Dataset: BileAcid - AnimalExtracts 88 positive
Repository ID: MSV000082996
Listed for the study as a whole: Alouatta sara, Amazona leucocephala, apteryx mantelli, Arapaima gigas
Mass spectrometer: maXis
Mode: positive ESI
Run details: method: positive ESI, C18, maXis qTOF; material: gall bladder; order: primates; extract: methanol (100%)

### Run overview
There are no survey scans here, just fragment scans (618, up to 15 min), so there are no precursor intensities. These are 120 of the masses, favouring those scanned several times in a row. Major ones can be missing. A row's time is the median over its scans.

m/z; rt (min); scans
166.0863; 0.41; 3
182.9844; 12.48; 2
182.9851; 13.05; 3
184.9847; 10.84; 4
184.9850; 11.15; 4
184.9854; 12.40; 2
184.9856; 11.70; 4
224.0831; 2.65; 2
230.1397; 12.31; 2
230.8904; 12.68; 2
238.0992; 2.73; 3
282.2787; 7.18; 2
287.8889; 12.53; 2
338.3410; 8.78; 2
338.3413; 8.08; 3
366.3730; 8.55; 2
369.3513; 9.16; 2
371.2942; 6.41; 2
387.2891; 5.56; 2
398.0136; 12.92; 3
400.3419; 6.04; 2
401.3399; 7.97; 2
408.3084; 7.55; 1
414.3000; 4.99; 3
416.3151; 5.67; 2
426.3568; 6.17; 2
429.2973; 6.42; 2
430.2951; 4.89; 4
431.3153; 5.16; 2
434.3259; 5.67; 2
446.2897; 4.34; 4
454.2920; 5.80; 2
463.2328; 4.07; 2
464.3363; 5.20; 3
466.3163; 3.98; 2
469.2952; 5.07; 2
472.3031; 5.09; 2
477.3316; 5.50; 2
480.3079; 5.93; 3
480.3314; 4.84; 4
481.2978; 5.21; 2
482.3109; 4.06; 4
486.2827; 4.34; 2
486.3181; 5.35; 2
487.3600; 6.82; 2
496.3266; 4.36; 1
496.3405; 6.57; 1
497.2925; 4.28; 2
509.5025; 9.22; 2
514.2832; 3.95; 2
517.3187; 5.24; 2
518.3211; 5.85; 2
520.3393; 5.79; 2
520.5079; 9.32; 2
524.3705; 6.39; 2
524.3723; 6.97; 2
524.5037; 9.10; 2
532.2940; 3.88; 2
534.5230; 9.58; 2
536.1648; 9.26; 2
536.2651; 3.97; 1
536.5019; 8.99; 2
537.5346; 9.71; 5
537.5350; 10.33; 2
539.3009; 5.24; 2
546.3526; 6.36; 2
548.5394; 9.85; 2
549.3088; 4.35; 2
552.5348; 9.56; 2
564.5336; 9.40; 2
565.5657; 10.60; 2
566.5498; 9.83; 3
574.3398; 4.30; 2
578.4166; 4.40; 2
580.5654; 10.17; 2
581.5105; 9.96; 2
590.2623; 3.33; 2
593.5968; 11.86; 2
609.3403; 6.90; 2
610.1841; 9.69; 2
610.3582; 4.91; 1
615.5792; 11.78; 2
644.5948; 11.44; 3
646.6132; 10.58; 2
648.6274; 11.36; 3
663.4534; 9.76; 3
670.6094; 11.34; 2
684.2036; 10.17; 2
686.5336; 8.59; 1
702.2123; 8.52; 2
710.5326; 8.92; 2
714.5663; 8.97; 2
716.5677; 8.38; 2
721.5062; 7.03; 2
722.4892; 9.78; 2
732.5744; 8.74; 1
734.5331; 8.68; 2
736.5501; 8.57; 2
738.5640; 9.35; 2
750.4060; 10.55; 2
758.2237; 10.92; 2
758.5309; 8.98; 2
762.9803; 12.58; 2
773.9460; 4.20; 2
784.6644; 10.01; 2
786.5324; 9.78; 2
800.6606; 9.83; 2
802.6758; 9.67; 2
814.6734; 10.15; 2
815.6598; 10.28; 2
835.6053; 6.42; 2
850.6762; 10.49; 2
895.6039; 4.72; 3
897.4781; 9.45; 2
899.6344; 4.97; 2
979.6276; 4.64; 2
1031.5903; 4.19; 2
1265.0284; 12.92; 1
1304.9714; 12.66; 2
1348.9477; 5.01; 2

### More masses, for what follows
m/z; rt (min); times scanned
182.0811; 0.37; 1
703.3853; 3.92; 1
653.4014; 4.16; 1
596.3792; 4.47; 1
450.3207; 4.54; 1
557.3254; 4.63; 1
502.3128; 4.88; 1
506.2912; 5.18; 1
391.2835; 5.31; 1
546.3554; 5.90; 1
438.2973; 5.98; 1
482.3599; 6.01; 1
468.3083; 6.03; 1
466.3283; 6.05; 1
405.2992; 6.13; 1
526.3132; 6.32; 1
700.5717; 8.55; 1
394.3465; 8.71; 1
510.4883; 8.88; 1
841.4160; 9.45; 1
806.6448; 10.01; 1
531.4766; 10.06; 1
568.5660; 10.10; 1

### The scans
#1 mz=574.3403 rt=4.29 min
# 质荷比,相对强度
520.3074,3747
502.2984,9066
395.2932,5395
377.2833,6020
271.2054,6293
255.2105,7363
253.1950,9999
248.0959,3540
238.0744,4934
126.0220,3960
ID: Mass differences fit 3 H2O to 520.3074. [M+H]+ of C29H51NO8S; probably CC(CCC(O)C(C)C(=O)NCCS(=O)(=O)O)C1CCC2C3C(O)CC4CC(O)CCC4(C)C3CC(O)C12C or a near isomer. Likely class: Steroids and steroid derivatives.

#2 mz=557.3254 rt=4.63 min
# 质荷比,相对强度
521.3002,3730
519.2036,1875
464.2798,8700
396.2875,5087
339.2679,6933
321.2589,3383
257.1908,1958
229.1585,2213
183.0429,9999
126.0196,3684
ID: [M+H]+ of C28H48N2O7S; probably CC(CCC(=O)NCC(=O)NCCS(=O)(=O)O)C1CCC2C3CCC4CC(O)CCC4(C)C3CC(O)C12C or a near isomer. Likely class: Steroids and steroid derivatives.
Possible structures for C28H48N2O7S [M+H]+ (probability):
- CC(CCC(=O)NCC(=O)NCCS(=O)(=O)O)C1CCC2C3CCC4CC(O)CCC4(C)C3CC(O)C12C, p=0.13
- CC(CCC(=O)N(CCS(=O)(=O)O)CC(N)=O)C1CCC2C3CCC4CC(O)CCC4(C)C3CC(O)C12C, p=0.05
- other, p=0.82

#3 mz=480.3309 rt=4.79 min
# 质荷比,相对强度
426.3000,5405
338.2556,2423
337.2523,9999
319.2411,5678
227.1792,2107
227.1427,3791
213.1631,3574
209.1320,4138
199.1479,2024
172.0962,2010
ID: C27H45NO6, seen as [M+H]+. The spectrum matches Ala-CA, CC(NC(=O)CCC(C)C1CCC2C3C(O)CC4CC(O)CCC4(C)C3CC(O)C12C)C(=O)O (MSI level 2).

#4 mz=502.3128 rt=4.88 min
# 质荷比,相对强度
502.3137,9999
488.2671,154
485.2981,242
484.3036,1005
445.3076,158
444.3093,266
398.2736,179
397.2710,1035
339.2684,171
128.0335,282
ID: Comes out with scan 3, and together they fit one molecule, C27H45NO6, as [M+H]+ there and [M+Na]+ here. From this scan alone: [M+Na]+ of C27H45NO6; probably Ser-DCA, CC(CCC(=O)NC(CO)C(=O)O)C1CCC2C3CCC4CC(O)CCC4(C)C3CC(O)C12C or a near isomer. Likely class: Steroids and steroid derivatives.

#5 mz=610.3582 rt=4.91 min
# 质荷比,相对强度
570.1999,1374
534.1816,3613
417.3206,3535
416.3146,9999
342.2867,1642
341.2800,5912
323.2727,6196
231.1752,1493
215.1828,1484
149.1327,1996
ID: Tentatively CC(CCC(=O)NCC(=O)O)C1CCC2C3CCC4CC(OC5OC(C(=O)O)C(O)C(O)C5O)CCC4(C)C3CCC12C or a related isomer (C32H51NO10, [M+H]+).

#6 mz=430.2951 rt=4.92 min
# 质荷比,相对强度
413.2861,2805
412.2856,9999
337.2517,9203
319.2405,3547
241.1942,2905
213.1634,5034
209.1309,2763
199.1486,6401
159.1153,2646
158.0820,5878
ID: [M+H-2H2O]+ of glycocholic acid (C26H43NO6); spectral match. CC(CCC(=O)NCC(=O)O)C1CCC2C3C(O)CC4CC(O)CCC4(C)C3CC(O)C12C

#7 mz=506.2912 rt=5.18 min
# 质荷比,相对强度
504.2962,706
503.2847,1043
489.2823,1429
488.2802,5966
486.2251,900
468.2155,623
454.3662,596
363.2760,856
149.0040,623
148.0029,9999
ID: Mass differences fit H2O to 488.2802. Tentatively Taurolithocholic acid, CC(CCC(=O)NCCS(=O)(=O)O)C1CCC2C3CCC4CC(O)CCC4(C)C3CCC12C or a related isomer (C26H45NO5S, [M+Na]+). A better scan would help confirm this.

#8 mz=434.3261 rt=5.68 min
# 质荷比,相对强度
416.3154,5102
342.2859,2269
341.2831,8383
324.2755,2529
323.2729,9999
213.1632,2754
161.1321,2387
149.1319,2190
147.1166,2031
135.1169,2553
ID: Level 3: C26H43NO4 | [M+H]+ | Glycolithocholic acid or isomer | CC(CCC(=O)NCC(=O)O)C1CCC2C3CCC4CC(O)CCC4(C)C3CCC12C

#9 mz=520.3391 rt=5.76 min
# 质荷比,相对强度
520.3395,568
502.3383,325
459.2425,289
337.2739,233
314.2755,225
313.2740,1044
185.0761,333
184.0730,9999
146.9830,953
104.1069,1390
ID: Tentatively the lipid LPC 18:2 (C26H50NO7P, [M+H]+).

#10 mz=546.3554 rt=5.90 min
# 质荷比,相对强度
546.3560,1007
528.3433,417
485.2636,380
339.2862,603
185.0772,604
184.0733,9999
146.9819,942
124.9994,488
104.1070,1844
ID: Probably LPC 20:3, C28H52NO7P, as [M+H]+.

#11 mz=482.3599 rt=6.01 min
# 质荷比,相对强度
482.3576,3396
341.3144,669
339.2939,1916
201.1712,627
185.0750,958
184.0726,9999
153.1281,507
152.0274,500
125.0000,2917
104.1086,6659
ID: Probably LPC O-16:0, C24H52NO6P, as [M+H]+. A better scan would help confirm this.

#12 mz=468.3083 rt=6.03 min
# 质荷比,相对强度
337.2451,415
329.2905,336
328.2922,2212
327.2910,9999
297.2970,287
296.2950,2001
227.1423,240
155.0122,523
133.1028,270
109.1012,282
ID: [M+H]+ of LPE 17:0, C22H46NO7P (rule-based lipid annotation).

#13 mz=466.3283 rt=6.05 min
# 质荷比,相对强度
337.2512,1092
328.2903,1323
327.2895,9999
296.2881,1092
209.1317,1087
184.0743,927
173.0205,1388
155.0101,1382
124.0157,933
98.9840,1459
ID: Tentatively the lipid LPE O-18:1 (C23H48NO6P, [M+H]+).

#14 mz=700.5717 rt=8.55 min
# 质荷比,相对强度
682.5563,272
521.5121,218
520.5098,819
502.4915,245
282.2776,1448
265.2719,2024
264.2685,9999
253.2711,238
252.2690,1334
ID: Fragments are those of a hexosylceramide. Mass fits HexCer 18:1;O2/16:0, C40H77NO8, as [M+H]+.

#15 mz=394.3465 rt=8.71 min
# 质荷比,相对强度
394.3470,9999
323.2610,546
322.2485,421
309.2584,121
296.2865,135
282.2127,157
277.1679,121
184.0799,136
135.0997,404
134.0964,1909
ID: [M+H]+ of C28H43N; best candidate, uncertain: DODPA, CC(C)(C)CC(C)(C)c1ccc(Nc2ccc(C(C)(C)CC(C)(C)C)cc2)cc1. Likely class: Benzene and substituted derivatives. A better scan would help confirm this.
Possible structures for C28H43N [M+H]+ (probability):
- DODPA, CC(C)(C)CC(C)(C)c1ccc(Nc2ccc(C(C)(C)CC(C)(C)C)cc2)cc1, p=0.53
- CCC(C)(C)C(C)(C)c1ccc(Nc2ccc(C(C)(C)C(C)(C)CC)cc2)cc1, p=0.04
- CCCCCC(C)(C)c1ccc(Nc2ccc(C(C)(C)CCCCC)cc2)cc1, p=0.03
- other, p=0.40

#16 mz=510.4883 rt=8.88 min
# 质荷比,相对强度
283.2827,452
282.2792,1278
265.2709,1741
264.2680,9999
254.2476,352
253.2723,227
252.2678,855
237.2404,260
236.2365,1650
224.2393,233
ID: Level 3: Cer 18:1;O2/14:0 | C32H63NO3 | [M+H]+.

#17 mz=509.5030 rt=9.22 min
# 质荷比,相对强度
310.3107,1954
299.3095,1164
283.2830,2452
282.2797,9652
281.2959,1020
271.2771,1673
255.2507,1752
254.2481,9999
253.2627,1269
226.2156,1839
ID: Tentatively N-[2-(tetradecanoylamino)ethyl]hexadecanamide, CCCCCCCCCCCCCCCC(=O)NCCNC(=O)CCCCCCCCCCCCC or a related isomer (C32H64N2O2, [M+H]+). Likely class: Fatty Acyls.

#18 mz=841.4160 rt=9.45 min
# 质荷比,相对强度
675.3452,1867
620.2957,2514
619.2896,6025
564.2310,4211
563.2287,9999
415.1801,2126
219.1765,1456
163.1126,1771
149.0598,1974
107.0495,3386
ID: [M+H]+ of C49H60O12; best candidate, uncertain: CC(C)(C)c1cc(CCC(=O)OCC(COC(=O)CCc2ccc(O)cc2)(COC(=O)CCc2ccc(O)cc2)COC(=O)CCc2ccc(O)cc2)cc(C(C)(C)C)c1O. Likely class: Carboxylic acids and derivatives.
Possible structures for C49H60O12 [M+H]+ (probability):
- CC(C)(C)c1cc(CCC(=O)OCC(COC(=O)CCc2ccc(O)cc2)(COC(=O)CCc2ccc(O)cc2)COC(=O)CCc2ccc(O)cc2)cc(C(C)(C)C)c1O, p=0.64
- other, p=0.36

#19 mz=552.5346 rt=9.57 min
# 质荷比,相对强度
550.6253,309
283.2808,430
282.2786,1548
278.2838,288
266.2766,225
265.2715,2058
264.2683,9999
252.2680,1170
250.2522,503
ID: Fragments are those of a ceramide. Mass fits Cer 18:1;O2/17:0, C35H69NO3, as [M+H]+. Double-bond positions are not determined.

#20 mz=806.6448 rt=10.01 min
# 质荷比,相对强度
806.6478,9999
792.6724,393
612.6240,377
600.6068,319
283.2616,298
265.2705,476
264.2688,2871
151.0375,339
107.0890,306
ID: Probably HexCer 40:1;O2, C46H89NO8, as [M+Na]+. This ion alone may not settle the call.

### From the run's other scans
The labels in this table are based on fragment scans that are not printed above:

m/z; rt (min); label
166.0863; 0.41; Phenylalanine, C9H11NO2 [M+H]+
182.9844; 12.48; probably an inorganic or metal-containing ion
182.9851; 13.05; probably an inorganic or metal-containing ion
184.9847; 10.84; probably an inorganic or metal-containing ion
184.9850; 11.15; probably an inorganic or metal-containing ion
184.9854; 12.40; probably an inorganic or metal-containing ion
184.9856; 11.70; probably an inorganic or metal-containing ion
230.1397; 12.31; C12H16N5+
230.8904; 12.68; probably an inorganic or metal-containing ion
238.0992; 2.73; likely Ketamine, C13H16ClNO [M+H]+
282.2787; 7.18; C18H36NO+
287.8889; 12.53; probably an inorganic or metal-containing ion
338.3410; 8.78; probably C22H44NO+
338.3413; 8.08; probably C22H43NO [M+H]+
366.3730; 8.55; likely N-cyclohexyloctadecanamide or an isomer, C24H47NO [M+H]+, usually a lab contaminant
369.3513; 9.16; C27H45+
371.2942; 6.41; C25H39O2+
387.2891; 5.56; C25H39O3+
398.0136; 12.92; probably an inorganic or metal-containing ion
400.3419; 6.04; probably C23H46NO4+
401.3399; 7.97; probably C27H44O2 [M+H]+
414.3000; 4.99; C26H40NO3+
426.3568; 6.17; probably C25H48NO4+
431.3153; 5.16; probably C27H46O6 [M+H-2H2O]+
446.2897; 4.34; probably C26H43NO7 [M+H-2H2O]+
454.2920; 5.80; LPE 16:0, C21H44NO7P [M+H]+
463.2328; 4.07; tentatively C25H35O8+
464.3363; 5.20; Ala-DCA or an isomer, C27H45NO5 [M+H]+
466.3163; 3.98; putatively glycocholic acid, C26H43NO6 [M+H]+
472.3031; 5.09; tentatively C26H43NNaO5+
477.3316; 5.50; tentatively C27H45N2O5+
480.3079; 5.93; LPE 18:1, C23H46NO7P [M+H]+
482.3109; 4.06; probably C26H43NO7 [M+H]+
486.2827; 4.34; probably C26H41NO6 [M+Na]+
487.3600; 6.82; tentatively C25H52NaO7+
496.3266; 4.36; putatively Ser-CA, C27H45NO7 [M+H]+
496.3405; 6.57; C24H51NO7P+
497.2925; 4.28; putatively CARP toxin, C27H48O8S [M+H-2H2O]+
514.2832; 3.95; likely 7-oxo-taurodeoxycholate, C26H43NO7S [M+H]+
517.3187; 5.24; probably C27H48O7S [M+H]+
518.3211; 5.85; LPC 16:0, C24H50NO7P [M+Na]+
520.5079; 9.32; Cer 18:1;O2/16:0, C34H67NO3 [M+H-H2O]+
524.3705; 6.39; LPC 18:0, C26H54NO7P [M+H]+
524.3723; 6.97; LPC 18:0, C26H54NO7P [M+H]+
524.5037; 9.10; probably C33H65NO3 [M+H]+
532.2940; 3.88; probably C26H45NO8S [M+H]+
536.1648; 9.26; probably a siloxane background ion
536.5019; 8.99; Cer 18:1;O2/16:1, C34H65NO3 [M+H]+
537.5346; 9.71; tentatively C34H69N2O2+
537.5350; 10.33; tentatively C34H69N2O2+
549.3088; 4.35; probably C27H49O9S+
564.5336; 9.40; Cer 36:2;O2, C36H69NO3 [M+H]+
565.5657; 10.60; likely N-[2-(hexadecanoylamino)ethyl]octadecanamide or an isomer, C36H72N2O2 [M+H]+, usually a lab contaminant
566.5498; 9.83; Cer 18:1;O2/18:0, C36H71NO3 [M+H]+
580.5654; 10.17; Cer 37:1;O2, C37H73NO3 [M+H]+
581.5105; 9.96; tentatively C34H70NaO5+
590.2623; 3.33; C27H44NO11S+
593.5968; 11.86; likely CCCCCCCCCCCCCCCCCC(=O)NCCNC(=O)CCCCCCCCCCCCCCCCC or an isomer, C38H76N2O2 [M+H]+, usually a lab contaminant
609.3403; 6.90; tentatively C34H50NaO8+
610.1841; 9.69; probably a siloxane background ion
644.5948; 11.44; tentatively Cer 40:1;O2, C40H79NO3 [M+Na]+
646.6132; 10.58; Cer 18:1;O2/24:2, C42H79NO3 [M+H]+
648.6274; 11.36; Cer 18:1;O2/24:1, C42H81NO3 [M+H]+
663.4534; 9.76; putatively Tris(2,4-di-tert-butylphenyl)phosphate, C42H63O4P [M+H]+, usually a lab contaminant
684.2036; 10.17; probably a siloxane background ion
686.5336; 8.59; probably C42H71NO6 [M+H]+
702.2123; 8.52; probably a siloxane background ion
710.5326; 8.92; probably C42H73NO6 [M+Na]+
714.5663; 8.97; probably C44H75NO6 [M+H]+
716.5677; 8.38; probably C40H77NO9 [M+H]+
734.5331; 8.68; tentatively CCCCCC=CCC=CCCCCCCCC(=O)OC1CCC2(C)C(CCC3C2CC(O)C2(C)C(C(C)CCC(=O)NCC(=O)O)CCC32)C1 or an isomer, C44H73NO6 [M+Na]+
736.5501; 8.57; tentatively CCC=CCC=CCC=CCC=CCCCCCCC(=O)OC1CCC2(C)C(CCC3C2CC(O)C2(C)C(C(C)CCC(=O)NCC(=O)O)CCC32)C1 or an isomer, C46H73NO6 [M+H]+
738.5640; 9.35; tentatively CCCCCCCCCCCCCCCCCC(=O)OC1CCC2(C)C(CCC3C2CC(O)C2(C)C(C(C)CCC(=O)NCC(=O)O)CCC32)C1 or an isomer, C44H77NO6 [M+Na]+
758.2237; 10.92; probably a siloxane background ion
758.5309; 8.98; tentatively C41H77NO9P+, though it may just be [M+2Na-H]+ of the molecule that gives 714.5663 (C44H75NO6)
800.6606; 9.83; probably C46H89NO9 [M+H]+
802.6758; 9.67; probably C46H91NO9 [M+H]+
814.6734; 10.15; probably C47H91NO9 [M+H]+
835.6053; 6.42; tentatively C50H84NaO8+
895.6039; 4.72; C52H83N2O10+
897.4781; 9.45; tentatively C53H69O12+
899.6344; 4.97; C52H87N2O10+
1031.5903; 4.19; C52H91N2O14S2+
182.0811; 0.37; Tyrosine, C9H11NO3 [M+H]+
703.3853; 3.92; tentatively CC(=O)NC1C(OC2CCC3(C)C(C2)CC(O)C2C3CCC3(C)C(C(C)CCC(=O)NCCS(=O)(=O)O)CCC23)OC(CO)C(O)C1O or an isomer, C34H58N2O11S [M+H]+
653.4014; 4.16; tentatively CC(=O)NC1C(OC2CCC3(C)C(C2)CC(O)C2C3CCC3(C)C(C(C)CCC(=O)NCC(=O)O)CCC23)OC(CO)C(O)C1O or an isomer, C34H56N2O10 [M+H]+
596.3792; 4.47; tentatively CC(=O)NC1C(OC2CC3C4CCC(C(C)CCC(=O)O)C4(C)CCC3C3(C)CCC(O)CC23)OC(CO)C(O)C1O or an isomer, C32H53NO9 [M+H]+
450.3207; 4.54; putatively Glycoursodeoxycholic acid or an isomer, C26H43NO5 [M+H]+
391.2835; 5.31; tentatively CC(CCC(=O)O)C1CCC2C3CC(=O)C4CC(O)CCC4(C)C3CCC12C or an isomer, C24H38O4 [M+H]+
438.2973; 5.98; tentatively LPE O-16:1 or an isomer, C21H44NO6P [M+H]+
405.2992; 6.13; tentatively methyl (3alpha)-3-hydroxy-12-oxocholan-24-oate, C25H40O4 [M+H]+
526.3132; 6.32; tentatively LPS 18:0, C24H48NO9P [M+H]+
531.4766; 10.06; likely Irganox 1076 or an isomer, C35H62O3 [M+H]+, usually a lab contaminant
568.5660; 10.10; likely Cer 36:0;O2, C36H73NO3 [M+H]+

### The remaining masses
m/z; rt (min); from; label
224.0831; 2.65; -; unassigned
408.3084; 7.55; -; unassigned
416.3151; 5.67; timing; probably [M+H-H2O]+ of the molecule that gives 434.3259 (tentatively Glycolithocholic acid or an isomer)
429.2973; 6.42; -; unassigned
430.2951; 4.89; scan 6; putatively glycocholic acid, C26H43NO6 [M+H-2H2O]+
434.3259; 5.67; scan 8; tentatively Glycolithocholic acid or an isomer, C26H43NO4 [M+H]+
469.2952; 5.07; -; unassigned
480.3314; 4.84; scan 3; putatively Ala-CA, C27H45NO6 [M+H]+
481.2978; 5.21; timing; probably [M+H-2H2O]+ of the molecule that gives 517.3187 (C27H48O7S)
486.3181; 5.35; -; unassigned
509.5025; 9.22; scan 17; tentatively N-[2-(tetradecanoylamino)ethyl]hexadecanamide or an isomer, C32H64N2O2 [M+H]+, usually a lab contaminant
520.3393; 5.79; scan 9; tentatively LPC 18:2, C26H50NO7P [M+H]+
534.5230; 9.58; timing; probably [M+H-H2O]+ of the molecule that gives 552.5348 (Cer 18:1;O2/17:0)
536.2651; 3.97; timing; probably [M+Na]+ of the molecule that gives 514.2832 (likely 7-oxo-taurodeoxycholate)
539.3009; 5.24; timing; probably [M+Na]+ of the molecule that gives 517.3187 (C27H48O7S)
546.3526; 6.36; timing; probably [M+Na]+ of the molecule that gives 524.3705 (LPC 18:0)
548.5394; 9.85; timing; probably [M+H-H2O]+ of the molecule that gives 566.5498 (Cer 18:1;O2/18:0)
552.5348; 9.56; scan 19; Cer 18:1;O2/17:0, C35H69NO3 [M+H]+
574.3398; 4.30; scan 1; likely CC(CCC(O)C(C)C(=O)NCCS(=O)(=O)O)C1CCC2C3C(O)CC4CC(O)CCC4(C)C3CC(O)C12C or an isomer, C29H51NO8S [M+H]+
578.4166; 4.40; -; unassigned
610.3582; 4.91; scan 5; tentatively CC(CCC(=O)NCC(=O)O)C1CCC2C3CCC4CC(OC5OC(C(=O)O)C(O)C(O)C5O)CCC4(C)C3CCC12C or an isomer, C32H51NO10 [M+H]+
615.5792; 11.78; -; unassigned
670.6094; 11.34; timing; probably [M+Na]+ of the molecule that gives 648.6274 (Cer 18:1;O2/24:1)
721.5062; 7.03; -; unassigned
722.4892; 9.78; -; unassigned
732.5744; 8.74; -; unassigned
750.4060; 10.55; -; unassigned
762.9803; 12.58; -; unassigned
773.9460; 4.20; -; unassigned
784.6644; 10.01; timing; probably [M+H]+ of the molecule that gives 806.6448 (likely HexCer 40:1;O2)
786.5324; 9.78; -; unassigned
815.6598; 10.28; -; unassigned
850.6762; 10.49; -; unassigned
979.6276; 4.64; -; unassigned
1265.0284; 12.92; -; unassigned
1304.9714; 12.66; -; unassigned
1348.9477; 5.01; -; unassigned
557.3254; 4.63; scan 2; likely CC(CCC(=O)NCC(=O)NCCS(=O)(=O)O)C1CCC2C3CCC4CC(O)CCC4(C)C3CC(O)C12C or an isomer, C28H48N2O7S [M+H]+
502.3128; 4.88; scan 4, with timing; likely Ser-DCA or an isomer, C27H45NO6 [M+Na]+, though it may just be [M+Na]+ of the molecule that gives 480.3314 (putatively Ala-CA)
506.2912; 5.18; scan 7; tentatively Taurolithocholic acid or an isomer, C26H45NO5S [M+Na]+
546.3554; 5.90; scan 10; likely LPC 20:3, C28H52NO7P [M+H]+
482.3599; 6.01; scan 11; likely LPC O-16:0, C24H52NO6P [M+H]+
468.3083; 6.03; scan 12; LPE 17:0, C22H46NO7P [M+H]+
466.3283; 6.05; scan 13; tentatively LPE O-18:1, C23H48NO6P [M+H]+
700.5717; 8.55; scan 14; HexCer 18:1;O2/16:0, C40H77NO8 [M+H]+
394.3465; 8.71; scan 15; tentatively DODPA, C28H43N [M+H]+, usually a lab contaminant
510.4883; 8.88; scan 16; Cer 18:1;O2/14:0, C32H63NO3 [M+H]+
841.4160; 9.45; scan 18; tentatively CC(C)(C)c1cc(CCC(=O)OCC(COC(=O)CCc2ccc(O)cc2)(COC(=O)CCc2ccc(O)cc2)COC(=O)CCc2ccc(O)cc2)cc(C(C)(C)C)c1O, C49H60O12 [M+H]+, usually a lab contaminant
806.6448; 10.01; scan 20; likely HexCer 40:1;O2, C46H89NO8 [M+Na]+

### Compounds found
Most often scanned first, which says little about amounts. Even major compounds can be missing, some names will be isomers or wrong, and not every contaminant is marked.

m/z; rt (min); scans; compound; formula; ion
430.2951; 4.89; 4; putatively glycocholic acid; C26H43NO6; [M+H-2H2O]+
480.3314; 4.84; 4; putatively Ala-CA; C27H45NO6; [M+H]+
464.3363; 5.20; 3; Ala-DCA or an isomer; C27H45NO5; [M+H]+
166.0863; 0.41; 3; Phenylalanine; C9H11NO2; [M+H]+
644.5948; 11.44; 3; tentatively Cer 40:1;O2; C40H79NO3; [M+Na]+
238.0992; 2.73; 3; likely Ketamine; C13H16ClNO; [M+H]+
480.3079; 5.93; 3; LPE 18:1; C23H46NO7P; [M+H]+
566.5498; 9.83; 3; Cer 18:1;O2/18:0; C36H71NO3; [M+H]+
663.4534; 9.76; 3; putatively Tris(2,4-di-tert-butylphenyl)phosphate, usually a lab contaminant; C42H63O4P; [M+H]+
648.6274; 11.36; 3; Cer 18:1;O2/24:1; C42H81NO3; [M+H]+
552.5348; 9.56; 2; Cer 18:1;O2/17:0; C35H69NO3; [M+H]+
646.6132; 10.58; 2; Cer 18:1;O2/24:2; C42H79NO3; [M+H]+
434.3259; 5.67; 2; tentatively Glycolithocholic acid or an isomer; C26H43NO4; [M+H]+
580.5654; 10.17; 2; Cer 37:1;O2; C37H73NO3; [M+H]+
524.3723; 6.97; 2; LPC 18:0; C26H54NO7P; [M+H]+
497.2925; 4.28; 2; putatively CARP toxin; C27H48O8S; [M+H-2H2O]+
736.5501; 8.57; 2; tentatively CCC=CCC=CCC=CCC=CCCCCCCC(=O)OC1CCC2(C)C(CCC3C2CC(O)C2(C)C(C(C)CCC(=O)NCC(=O)O)CCC32)C1 or an isomer; C46H73NO6; [M+H]+
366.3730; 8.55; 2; likely N-cyclohexyloctadecanamide or an isomer, usually a lab contaminant; C24H47NO; [M+H]+
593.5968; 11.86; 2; likely CCCCCCCCCCCCCCCCCC(=O)NCCNC(=O)CCCCCCCCCCCCCCCCC or an isomer, usually a lab contaminant; C38H76N2O2; [M+H]+
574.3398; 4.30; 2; likely CC(CCC(O)C(C)C(=O)NCCS(=O)(=O)O)C1CCC2C3C(O)CC4CC(O)CCC4(C)C3CC(O)C12C or an isomer; C29H51NO8S; [M+H]+
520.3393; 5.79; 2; tentatively LPC 18:2; C26H50NO7P; [M+H]+
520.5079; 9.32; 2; Cer 18:1;O2/16:0; C34H67NO3; [M+H-H2O]+
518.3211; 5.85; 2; LPC 16:0; C24H50NO7P; [M+Na]+
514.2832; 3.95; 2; likely 7-oxo-taurodeoxycholate; C26H43NO7S; [M+H]+
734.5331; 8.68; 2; tentatively CCCCCC=CCC=CCCCCCCCC(=O)OC1CCC2(C)C(CCC3C2CC(O)C2(C)C(C(C)CCC(=O)NCC(=O)O)CCC32)C1 or an isomer; C44H73NO6; [M+Na]+
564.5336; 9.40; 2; Cer 36:2;O2; C36H69NO3; [M+H]+
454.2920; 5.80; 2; LPE 16:0; C21H44NO7P; [M+H]+
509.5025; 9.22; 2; tentatively N-[2-(tetradecanoylamino)ethyl]hexadecanamide or an isomer, usually a lab contaminant; C32H64N2O2; [M+H]+
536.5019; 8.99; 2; Cer 18:1;O2/16:1; C34H65NO3; [M+H]+
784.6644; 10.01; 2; likely HexCer 40:1;O2; C46H89NO8; probably [M+H]+
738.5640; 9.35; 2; tentatively CCCCCCCCCCCCCCCCCC(=O)OC1CCC2(C)C(CCC3C2CC(O)C2(C)C(C(C)CCC(=O)NCC(=O)O)CCC32)C1 or an isomer; C44H77NO6; [M+Na]+
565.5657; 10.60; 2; likely N-[2-(hexadecanoylamino)ethyl]octadecanamide or an isomer, usually a lab contaminant; C36H72N2O2; [M+H]+
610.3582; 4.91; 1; tentatively CC(CCC(=O)NCC(=O)O)C1CCC2C3CCC4CC(OC5OC(C(=O)O)C(O)C(O)C5O)CCC4(C)C3CCC12C or an isomer; C32H51NO10; [M+H]+
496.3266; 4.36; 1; putatively Ser-CA; C27H45NO7; [M+H]+
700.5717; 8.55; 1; HexCer 18:1;O2/16:0; C40H77NO8; [M+H]+
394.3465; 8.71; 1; tentatively DODPA, usually a lab contaminant; C28H43N; [M+H]+
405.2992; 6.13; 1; tentatively methyl (3alpha)-3-hydroxy-12-oxocholan-24-oate; C25H40O4; [M+H]+
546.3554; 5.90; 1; likely LPC 20:3; C28H52NO7P; [M+H]+
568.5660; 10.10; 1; likely Cer 36:0;O2; C36H73NO3; [M+H]+
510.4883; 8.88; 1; Cer 18:1;O2/14:0; C32H63NO3; [M+H]+
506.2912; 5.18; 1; tentatively Taurolithocholic acid or an isomer; C26H45NO5S; [M+Na]+
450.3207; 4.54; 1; putatively Glycoursodeoxycholic acid or an isomer; C26H43NO5; [M+H]+
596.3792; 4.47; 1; tentatively CC(=O)NC1C(OC2CC3C4CCC(C(C)CCC(=O)O)C4(C)CCC3C3(C)CCC(O)CC23)OC(CO)C(O)C1O or an isomer; C32H53NO9; [M+H]+
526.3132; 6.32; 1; tentatively LPS 18:0; C24H48NO9P; [M+H]+
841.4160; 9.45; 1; tentatively CC(C)(C)c1cc(CCC(=O)OCC(COC(=O)CCc2ccc(O)cc2)(COC(=O)CCc2ccc(O)cc2)COC(=O)CCc2ccc(O)cc2)cc(C(C)(C)C)c1O, usually a lab contaminant; C49H60O12; [M+H]+
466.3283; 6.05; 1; tentatively LPE O-18:1; C23H48NO6P; [M+H]+
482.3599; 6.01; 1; likely LPC O-16:0; C24H52NO6P; [M+H]+
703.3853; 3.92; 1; tentatively CC(=O)NC1C(OC2CCC3(C)C(C2)CC(O)C2C3CCC3(C)C(C(C)CCC(=O)NCCS(=O)(=O)O)CCC23)OC(CO)C(O)C1O or an isomer; C34H58N2O11S; [M+H]+
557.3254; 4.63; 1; likely CC(CCC(=O)NCC(=O)NCCS(=O)(=O)O)C1CCC2C3CCC4CC(O)CCC4(C)C3CC(O)C12C or an isomer; C28H48N2O7S; [M+H]+
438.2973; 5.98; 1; tentatively LPE O-16:1 or an isomer; C21H44NO6P; [M+H]+
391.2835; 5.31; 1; tentatively CC(CCC(=O)O)C1CCC2C3CC(=O)C4CC(O)CCC4(C)C3CCC12C or an isomer; C24H38O4; [M+H]+
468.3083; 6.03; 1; LPE 17:0; C22H46NO7P; [M+H]+
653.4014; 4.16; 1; tentatively CC(=O)NC1C(OC2CCC3(C)C(C2)CC(O)C2C3CCC3(C)C(C(C)CCC(=O)NCC(=O)O)CCC23)OC(CO)C(O)C1O or an isomer; C34H56N2O10; [M+H]+
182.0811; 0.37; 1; Tyrosine; C9H11NO3; [M+H]+
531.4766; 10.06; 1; likely Irganox 1076 or an isomer, usually a lab contaminant; C35H62O3; [M+H]+